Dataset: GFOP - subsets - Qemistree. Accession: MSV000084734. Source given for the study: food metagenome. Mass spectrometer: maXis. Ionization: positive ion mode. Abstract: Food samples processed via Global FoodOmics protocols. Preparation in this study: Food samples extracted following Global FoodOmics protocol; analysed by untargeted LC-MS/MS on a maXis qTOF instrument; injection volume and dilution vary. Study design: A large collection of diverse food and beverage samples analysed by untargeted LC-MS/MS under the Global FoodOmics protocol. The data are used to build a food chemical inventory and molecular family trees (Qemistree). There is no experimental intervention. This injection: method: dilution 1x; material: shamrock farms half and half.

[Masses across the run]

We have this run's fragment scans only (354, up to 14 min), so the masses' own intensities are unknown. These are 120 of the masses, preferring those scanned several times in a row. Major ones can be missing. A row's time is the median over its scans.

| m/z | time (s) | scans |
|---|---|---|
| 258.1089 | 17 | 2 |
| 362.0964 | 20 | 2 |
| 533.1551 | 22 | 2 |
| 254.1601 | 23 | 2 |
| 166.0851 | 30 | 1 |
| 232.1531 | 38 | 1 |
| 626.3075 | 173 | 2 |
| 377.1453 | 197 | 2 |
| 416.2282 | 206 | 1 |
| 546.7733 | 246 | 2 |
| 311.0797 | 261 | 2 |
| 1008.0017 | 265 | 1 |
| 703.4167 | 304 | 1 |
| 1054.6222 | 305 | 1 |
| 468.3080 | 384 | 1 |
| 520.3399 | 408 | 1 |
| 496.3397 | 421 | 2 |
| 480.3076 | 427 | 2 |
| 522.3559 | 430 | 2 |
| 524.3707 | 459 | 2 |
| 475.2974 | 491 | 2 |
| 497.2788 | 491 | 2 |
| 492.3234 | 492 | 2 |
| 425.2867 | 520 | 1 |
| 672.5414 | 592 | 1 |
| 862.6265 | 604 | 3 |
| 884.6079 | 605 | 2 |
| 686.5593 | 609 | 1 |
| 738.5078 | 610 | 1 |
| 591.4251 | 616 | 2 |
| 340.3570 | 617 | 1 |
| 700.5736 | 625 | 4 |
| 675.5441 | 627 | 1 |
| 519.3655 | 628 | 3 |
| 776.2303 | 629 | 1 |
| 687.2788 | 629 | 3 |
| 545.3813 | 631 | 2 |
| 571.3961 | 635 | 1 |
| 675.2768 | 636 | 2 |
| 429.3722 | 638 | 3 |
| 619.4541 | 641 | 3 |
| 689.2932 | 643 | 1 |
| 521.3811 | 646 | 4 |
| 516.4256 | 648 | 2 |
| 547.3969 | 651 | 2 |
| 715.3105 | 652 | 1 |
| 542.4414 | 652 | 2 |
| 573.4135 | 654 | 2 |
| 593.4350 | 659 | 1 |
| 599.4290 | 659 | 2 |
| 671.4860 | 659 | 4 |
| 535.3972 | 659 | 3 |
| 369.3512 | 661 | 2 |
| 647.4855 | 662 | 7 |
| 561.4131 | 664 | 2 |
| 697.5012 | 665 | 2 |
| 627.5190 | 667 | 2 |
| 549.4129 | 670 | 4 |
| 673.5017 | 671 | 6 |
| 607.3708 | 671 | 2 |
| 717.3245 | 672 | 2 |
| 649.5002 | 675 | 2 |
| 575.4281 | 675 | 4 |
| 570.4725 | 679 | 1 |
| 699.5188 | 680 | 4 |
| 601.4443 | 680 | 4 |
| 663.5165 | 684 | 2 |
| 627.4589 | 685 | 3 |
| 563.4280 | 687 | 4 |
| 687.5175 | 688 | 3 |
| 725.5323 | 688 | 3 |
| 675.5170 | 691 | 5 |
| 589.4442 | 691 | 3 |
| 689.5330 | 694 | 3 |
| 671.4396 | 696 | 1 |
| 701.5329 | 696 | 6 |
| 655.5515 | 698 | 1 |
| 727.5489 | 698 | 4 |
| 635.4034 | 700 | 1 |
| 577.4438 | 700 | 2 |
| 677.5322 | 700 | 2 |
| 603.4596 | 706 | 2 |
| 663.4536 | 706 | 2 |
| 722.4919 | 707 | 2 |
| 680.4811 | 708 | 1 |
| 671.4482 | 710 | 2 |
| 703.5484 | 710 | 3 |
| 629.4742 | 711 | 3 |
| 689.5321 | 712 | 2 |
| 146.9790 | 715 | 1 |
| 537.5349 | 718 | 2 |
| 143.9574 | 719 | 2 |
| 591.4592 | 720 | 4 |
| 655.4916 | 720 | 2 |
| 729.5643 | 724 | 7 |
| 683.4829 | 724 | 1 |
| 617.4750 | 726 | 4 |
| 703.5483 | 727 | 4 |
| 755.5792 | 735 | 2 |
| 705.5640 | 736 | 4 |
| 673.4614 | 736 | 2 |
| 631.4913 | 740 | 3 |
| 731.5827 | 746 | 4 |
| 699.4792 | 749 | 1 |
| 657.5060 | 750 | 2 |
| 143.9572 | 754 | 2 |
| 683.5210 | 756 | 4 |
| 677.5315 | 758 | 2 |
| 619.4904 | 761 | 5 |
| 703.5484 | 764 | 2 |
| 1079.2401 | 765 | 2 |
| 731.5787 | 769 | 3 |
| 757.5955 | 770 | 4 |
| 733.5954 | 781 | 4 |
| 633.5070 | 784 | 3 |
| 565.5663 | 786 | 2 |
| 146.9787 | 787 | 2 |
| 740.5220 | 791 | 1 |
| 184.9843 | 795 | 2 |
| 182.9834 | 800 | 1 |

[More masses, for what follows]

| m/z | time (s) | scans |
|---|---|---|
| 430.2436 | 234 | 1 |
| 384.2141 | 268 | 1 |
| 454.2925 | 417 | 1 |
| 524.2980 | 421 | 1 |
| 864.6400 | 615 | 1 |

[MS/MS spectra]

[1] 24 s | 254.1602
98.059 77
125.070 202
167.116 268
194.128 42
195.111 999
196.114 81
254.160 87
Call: [M+H]+ of C11H19N5O2; a weak lead is Verpacamide A, NC(N)=NCCCC1NC(=O)C2CCCN2C1=O or something close to it.
Annotated peaks:
254.160 precursor
195.111 C10H15N2O2+
194.128 C10H16N3O+
167.116 C9H15N2O+
125.070 C6H9N2O+
98.059 C5H8NO+

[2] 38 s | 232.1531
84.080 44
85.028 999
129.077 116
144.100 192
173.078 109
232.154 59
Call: acylcarnitine; CAR 4:0; C11H21NO4; [M+H]+.
Annotated peaks:
232.154 precursor
85.028 C4H5O2+
84.080 C5H10N+

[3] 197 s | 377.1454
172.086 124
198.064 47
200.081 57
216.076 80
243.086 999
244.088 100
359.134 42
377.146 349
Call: [M+H]+ of Riboflavin (C17H20N4O6); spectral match. Cc1cc2nc3c(=O)[nH]c(=O)nc-3n(CC(O)C(O)C(O)CO)c2cc1C.
Annotated peaks:
377.146 precursor
359.134 C17H19N4O5+
243.086 C12H11N4O2+ from *n1c2nc(=O)[nH]c(=O)c-2nc2cc(C)c(C)cc21
200.081 C11H10N3O+
198.064 C11H8N3O+
172.086 C10H10N3+

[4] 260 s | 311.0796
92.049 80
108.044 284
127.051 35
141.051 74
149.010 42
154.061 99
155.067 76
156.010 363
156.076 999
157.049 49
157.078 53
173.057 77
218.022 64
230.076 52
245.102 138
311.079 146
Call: [M+H]+ of C12H14N4O4S, probably Sulfadimethoxine, COc1cc(NS(=O)(=O)c2ccc(N)cc2)nc(OC)n1. Likely class: Benzene and substituted derivatives.
Annotated peaks:
311.079 precursor
245.102 C12H13N4O2+
218.022 C6H8N3O4S+ from *S(=O)(=O)Nc1cc(OC)nc(OC)n1
157.049 C7H9O4+
156.076 C6H10N3O2+ from *Nc1cc(OC)nc(OC)n1
156.010 C6H6NO2S+ from *S(=O)(=O)c1ccc(N)cc1
108.044 C6H6NO+
92.049 C6H6N+ from *c1ccc(N)cc1
Candidates for C12H14N4O4S [M+H]+, with the chance of each:
Sulfadimethoxine, COc1cc(NS(=O)(=O)c2ccc(N)cc2)nc(OC)n1 (79%)
sulphamoprine, COc1cc(OC)nc(NS(=O)(=O)c2ccc(N)cc2)n1 (9%)
Sulfadoxine, COc1ncnc(NS(=O)(=O)c2ccc(N)cc2)c1OC (5%)
none of these (7%)

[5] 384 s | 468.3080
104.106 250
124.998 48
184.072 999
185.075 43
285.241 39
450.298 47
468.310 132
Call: LPC 14:0, C22H46NO7P, [M+H]+; lysophosphatidylcholine by its class-specific fragments. The spectrum gives chain length, not branching or attachment site.
Annotated peaks:
468.310 precursor
184.072 C5H15NO4P+
104.106 C5H14NO+

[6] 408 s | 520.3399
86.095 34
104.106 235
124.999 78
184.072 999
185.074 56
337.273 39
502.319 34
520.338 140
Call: Fragments are those of a lysophosphatidylcholine. Mass fits LPC 18:2, C26H50NO7P, as [M+H]+.
Annotated peaks:
520.338 precursor
184.072 C5H15NO4P+
124.999 C2H6O4P+
104.106 C5H14NO+

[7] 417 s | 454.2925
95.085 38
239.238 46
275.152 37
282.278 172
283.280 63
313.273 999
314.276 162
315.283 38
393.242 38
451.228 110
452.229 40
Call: Lipid: LPE 16:0 (C21H44NO7P, [M+H]+).
Annotated peaks:
313.273 C19H37O3+
282.278 C18H36NO+

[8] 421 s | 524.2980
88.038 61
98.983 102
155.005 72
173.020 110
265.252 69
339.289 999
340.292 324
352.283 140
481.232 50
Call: Tentatively the lipid LPS 18:1 (C24H46NO9P, [M+H]+).

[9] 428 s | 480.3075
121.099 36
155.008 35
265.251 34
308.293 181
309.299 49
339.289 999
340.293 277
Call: Fragments are those of a lysophosphatidylethanolamine. Mass fits LPE 18:1, C23H46NO7P, as [M+H]+.
Annotated peaks:
339.289 C21H39O3+
308.293 C20H38NO+

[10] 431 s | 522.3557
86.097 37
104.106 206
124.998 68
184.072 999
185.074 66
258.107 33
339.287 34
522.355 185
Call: Fragments are those of a lysophosphatidylcholine. Mass fits LPC 18:1, C26H52NO7P, as [M+H]+.
Annotated peaks:
522.355 precursor
184.072 C5H15NO4P+
104.106 C5H14NO+

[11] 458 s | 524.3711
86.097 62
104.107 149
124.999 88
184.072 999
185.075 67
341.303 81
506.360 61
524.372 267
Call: lysophosphatidylcholine; LPC 18:0; C26H54NO7P; [M+H]+.
Annotated peaks:
524.372 precursor
341.303 C21H41O3+
184.072 C5H15NO4P+
124.999 C2H6O4P+
104.107 C5H14NO+
86.097 C5H12N+

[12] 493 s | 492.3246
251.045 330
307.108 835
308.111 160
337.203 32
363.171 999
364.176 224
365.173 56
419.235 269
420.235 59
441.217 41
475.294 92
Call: [M+NH4]+ of C28H43O4P; best candidate, uncertain: bis(2,4-ditert-butylphenyl) hydrogen phosphate, CC(C)(C)c1ccc(OP(=O)(O)Oc2ccc(C(C)(C)C)cc2C(C)(C)C)c(C(C)(C)C)c1.
Annotated peaks:
475.294 C28H44O4P+
363.171 C20H28O4P+
307.108 C16H20O4P+
251.045 C12H12O4P+
Candidates for C28H43O4P [M+NH4]+, with the chance of each:
bis(2,4-ditert-butylphenyl) hydrogen phosphate, CC(C)(C)c1ccc(OP(=O)(O)Oc2ccc(C(C)(C)C)cc2C(C)(C)C)c(C(C)(C)C)c1 (64%)
bis(2,6-ditert-butylphenyl) hydrogen phosphate, CC(C)(C)c1cccc(C(C)(C)C)c1OP(=O)(O)Oc1c(C(C)(C)C)cccc1C(C)(C)C (4%)
bis(3,5-ditert-butylphenyl) hydrogen phosphate, CC(C)(C)c1cc(OP(=O)(O)Oc2cc(C(C)(C)C)cc(C(C)(C)C)c2)cc(C(C)(C)C)c1 (3%)
none of these (29%)

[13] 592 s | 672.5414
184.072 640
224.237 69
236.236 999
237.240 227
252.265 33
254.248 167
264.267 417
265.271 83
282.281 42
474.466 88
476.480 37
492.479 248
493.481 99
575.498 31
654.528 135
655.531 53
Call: Fragments are those of a hexosylceramide. Mass fits HexCer 32:1;O2, C38H73NO8, as [M+H]+.
Annotated peaks:
654.528 C38H72NO7+
474.466 C32H60NO+
264.267 C18H34N+
236.236 C16H30N+

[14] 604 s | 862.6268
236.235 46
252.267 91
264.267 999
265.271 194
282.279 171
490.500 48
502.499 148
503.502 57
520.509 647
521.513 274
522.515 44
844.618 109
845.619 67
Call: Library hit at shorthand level: Hex2Cer 18:1;O2/16:0 | C46H87NO13 | [M+H]+.
Annotated peaks:
282.279 C18H36NO+
264.267 C18H34N+
252.267 C17H34N+

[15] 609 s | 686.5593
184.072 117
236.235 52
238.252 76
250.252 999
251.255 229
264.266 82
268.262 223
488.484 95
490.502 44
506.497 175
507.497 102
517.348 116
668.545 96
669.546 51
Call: Tentatively the lipid HexCer 33:1;O2 (C39H75NO8, [M+H]+).
Annotated peaks:
668.545 C39H74NO7+
268.262 C17H34NO+
264.266 C18H34N+
250.252 C17H32N+
238.252 C16H32N+
236.235 C16H30N+

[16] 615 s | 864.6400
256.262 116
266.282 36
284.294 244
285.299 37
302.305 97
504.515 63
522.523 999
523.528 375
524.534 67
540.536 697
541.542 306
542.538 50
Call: Tentatively the lipid Hex2Cer 34:0;O2 (C46H89NO13, [M+H]+).
Annotated peaks:
524.534 C34H70NO2+
522.523 C34H68NO2+
284.294 C18H38NO+
256.262 C16H34NO+

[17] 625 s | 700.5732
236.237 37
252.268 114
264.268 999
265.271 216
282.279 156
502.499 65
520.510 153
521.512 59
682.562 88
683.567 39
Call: [M+H]+ of HexCer 18:1;O2/16:0, C40H77NO8 (rule-based lipid annotation). Double-bond positions are not determined.
Annotated peaks:
282.279 C18H36NO+
264.268 C18H34N+
252.268 C17H34N+

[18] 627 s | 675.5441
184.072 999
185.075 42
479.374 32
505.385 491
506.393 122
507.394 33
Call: sphingomyelin; SM 32:1;O2; C37H75N2O6P; [M+H]+.
Annotated peaks:
506.393 C27H57NO5P+
184.072 C5H15NO4P+

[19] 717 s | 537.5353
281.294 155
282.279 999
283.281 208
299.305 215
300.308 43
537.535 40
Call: [M+H]+ of C34H68N2O2; a weak lead is N-[2-(hexadecanoylamino)ethyl]hexadecanamide, CCCCCCCCCCCCCCCC(=O)NCCNC(=O)CCCCCCCCCCCCCCC or something close to it.
Annotated peaks:
537.535 precursor
299.305 C18H39N2O+
282.279 C18H36NO+
281.294 C18H37N2+

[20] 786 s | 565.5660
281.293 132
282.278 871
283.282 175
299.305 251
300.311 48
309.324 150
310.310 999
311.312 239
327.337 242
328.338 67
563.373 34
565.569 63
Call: [M+H]+ of C36H72N2O2; a weak lead is N-[2-(hexadecanoylamino)ethyl]octadecanamide, CCCCCCCCCCCCCCCCCC(=O)NCCNC(=O)CCCCCCCCCCCCCCC or something close to it. Likely class: Fatty Acyls.
Annotated peaks:
565.569 precursor
310.310 C20H40NO+
309.324 C20H41N2+
299.305 C18H39N2O+
282.278 C18H36NO+
281.293 C18H37N2+

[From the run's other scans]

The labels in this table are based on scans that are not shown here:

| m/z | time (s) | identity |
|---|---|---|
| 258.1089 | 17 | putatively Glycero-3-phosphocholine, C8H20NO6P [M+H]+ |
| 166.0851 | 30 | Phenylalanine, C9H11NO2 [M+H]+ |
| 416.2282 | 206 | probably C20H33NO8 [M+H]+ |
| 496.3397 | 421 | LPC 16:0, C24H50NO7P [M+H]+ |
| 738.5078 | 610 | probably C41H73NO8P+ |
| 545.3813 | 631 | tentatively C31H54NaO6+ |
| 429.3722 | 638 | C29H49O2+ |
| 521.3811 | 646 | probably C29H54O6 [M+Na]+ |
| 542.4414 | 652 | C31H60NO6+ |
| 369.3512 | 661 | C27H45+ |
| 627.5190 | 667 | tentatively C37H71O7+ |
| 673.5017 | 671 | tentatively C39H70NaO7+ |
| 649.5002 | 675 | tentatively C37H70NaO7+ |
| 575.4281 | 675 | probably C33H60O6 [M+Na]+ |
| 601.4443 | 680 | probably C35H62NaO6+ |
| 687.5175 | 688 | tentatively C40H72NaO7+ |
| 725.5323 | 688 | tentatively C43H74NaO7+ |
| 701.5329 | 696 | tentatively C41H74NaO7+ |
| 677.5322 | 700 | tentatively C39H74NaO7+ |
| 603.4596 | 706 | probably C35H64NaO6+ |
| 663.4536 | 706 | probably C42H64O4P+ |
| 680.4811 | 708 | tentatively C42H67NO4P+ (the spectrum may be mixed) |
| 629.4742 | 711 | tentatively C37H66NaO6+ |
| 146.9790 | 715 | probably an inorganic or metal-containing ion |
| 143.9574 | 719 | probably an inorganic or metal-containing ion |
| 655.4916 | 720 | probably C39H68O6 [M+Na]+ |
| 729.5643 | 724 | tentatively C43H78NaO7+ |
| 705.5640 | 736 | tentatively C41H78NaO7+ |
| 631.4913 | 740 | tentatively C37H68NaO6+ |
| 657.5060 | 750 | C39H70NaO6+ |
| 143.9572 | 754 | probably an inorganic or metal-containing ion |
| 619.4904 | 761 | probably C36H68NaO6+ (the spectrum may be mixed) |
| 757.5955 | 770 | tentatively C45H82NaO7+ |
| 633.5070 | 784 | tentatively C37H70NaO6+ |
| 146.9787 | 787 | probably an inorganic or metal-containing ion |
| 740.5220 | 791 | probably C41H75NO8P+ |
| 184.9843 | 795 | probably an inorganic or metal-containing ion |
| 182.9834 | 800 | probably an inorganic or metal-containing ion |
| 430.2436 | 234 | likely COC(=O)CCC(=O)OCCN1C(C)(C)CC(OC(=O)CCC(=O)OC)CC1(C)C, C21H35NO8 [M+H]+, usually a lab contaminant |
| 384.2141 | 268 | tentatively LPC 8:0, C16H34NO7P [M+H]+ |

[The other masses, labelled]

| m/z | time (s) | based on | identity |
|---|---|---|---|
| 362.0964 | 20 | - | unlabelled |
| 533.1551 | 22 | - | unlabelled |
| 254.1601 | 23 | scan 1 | tentatively Verpacamide A or an isomer, C11H19N5O2 [M+H]+ |
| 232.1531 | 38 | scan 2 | CAR 4:0, C11H21NO4 [M+H]+ |
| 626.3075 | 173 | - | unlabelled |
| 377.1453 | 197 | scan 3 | putatively Riboflavin, C17H20N4O6 [M+H]+ |
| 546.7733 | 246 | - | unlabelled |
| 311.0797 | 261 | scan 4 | likely Sulfadimethoxine, C12H14N4O4S [M+H]+, often an added standard |
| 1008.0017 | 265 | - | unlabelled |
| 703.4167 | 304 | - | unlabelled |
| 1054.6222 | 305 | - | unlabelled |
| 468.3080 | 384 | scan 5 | LPC 14:0, C22H46NO7P [M+H]+ |
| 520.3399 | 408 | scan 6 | LPC 18:2, C26H50NO7P [M+H]+ |
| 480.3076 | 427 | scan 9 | LPE 18:1, C23H46NO7P [M+H]+ |
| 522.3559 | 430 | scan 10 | LPC 18:1, C26H52NO7P [M+H]+ |
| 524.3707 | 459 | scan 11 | LPC 18:0, C26H54NO7P [M+H]+ |
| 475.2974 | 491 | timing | probably [M+H]+ of the molecule that gives 492.3234 (C28H43O4P), usually a lab contaminant |
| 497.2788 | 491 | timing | probably [M+Na]+ of the molecule that gives 492.3234 (C28H43O4P), usually a lab contaminant |
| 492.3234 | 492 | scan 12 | tentatively bis(2,4-ditert-butylphenyl) hydrogen phosphate, C28H43O4P [M+NH4]+, usually a lab contaminant |
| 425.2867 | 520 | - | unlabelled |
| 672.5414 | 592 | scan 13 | HexCer 32:1;O2, C38H73NO8 [M+H]+ |
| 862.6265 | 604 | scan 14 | putatively Hex2Cer 18:1;O2/16:0, C46H87NO13 [M+H]+ |
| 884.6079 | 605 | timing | probably [M+Na]+ of the molecule that gives 862.6265 (putatively Hex2Cer 18:1;O2/16:0) |
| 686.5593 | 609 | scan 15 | tentatively HexCer 33:1;O2, C39H75NO8 [M+H]+ |
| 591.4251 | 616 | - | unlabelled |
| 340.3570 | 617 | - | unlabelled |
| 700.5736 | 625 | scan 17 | HexCer 18:1;O2/16:0, C40H77NO8 [M+H]+ |
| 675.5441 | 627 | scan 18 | SM 32:1;O2, C37H75N2O6P [M+H]+ |
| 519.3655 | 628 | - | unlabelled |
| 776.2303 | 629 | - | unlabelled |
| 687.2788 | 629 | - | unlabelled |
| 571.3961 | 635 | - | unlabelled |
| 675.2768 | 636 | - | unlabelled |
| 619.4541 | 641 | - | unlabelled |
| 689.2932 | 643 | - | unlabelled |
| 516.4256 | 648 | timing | probably [M+NH4]+ of the molecule that gives 521.3811 (C29H54O6) |
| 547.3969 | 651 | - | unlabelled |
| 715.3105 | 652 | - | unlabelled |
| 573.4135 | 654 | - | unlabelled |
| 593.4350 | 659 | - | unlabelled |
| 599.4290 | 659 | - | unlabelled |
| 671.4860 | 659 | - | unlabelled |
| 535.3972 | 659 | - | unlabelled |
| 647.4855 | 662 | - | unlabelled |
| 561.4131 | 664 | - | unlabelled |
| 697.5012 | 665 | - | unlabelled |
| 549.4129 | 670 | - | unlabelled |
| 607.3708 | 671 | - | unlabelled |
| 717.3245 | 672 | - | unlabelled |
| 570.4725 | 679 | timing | probably [M+NH4]+ of the molecule that gives 575.4281 (C33H60O6) |
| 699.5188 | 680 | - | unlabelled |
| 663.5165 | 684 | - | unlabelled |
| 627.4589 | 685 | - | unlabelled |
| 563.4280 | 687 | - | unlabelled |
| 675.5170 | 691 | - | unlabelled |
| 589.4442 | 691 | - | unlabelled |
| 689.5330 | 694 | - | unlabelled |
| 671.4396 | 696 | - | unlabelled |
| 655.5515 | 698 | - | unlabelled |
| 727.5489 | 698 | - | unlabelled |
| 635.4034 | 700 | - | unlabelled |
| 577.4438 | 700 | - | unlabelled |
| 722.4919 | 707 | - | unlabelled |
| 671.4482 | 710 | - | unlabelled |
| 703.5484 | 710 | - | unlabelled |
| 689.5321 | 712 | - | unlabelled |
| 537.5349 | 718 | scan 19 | tentatively N-[2-(hexadecanoylamino)ethyl]hexadecanamide or an isomer, C34H68N2O2 [M+H]+, usually a lab contaminant |
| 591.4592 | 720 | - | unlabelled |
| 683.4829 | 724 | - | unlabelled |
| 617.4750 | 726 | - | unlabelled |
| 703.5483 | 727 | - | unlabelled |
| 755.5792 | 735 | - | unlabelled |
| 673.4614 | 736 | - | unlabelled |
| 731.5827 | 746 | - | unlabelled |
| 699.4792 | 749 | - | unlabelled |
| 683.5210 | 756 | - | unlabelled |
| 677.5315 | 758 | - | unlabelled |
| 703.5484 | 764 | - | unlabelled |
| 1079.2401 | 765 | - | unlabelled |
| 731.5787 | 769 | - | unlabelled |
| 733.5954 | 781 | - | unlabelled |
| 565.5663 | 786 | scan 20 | tentatively N-[2-(hexadecanoylamino)ethyl]octadecanamide or an isomer, C36H72N2O2 [M+H]+, usually a lab contaminant |
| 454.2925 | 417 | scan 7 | LPE 16:0, C21H44NO7P [M+H]+ |
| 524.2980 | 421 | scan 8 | tentatively LPS 18:1, C24H46NO9P [M+H]+ |
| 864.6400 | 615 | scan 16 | tentatively Hex2Cer 34:0;O2, C46H89NO13 [M+H]+ |

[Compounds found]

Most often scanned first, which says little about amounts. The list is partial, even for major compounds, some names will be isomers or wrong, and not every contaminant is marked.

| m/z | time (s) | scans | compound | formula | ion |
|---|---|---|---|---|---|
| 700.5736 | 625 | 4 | HexCer 18:1;O2/16:0 | C40H77NO8 | [M+H]+ |
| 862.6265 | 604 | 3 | putatively Hex2Cer 18:1;O2/16:0 | C46H87NO13 | [M+H]+ |
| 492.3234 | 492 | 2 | tentatively bis(2,4-ditert-butylphenyl) hydrogen phosphate, usually a lab contaminant | C28H43O4P | [M+NH4]+ |
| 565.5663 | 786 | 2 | tentatively N-[2-(hexadecanoylamino)ethyl]octadecanamide or an isomer, usually a lab contaminant | C36H72N2O2 | [M+H]+ |
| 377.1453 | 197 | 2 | putatively Riboflavin | C17H20N4O6 | [M+H]+ |
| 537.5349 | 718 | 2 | tentatively N-[2-(hexadecanoylamino)ethyl]hexadecanamide or an isomer, usually a lab contaminant | C34H68N2O2 | [M+H]+ |
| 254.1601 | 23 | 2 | tentatively Verpacamide A or an isomer | C11H19N5O2 | [M+H]+ |
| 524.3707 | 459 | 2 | LPC 18:0 | C26H54NO7P | [M+H]+ |
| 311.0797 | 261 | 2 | likely Sulfadimethoxine, often an added standard | C12H14N4O4S | [M+H]+ |
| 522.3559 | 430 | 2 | LPC 18:1 | C26H52NO7P | [M+H]+ |
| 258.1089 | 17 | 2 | putatively Glycero-3-phosphocholine | C8H20NO6P | [M+H]+ |
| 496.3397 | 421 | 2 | LPC 16:0 | C24H50NO7P | [M+H]+ |
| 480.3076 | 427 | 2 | LPE 18:1 | C23H46NO7P | [M+H]+ |
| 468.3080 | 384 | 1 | LPC 14:0 | C22H46NO7P | [M+H]+ |
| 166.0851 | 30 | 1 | Phenylalanine | C9H11NO2 | [M+H]+ |
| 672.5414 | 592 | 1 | HexCer 32:1;O2 | C38H73NO8 | [M+H]+ |
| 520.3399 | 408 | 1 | LPC 18:2 | C26H50NO7P | [M+H]+ |
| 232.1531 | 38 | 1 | CAR 4:0 | C11H21NO4 | [M+H]+ |
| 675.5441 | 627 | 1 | SM 32:1;O2 | C37H75N2O6P | [M+H]+ |
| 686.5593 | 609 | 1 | tentatively HexCer 33:1;O2 | C39H75NO8 | [M+H]+ |
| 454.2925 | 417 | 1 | LPE 16:0 | C21H44NO7P | [M+H]+ |
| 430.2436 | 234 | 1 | likely COC(=O)CCC(=O)OCCN1C(C)(C)CC(OC(=O)CCC(=O)OC)CC1(C)C, usually a lab contaminant | C21H35NO8 | [M+H]+ |
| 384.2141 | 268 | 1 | tentatively LPC 8:0 | C16H34NO7P | [M+H]+ |
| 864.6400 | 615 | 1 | tentatively Hex2Cer 34:0;O2 | C46H89NO13 | [M+H]+ |
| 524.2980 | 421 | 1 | tentatively LPS 18:1 | C24H46NO9P | [M+H]+ |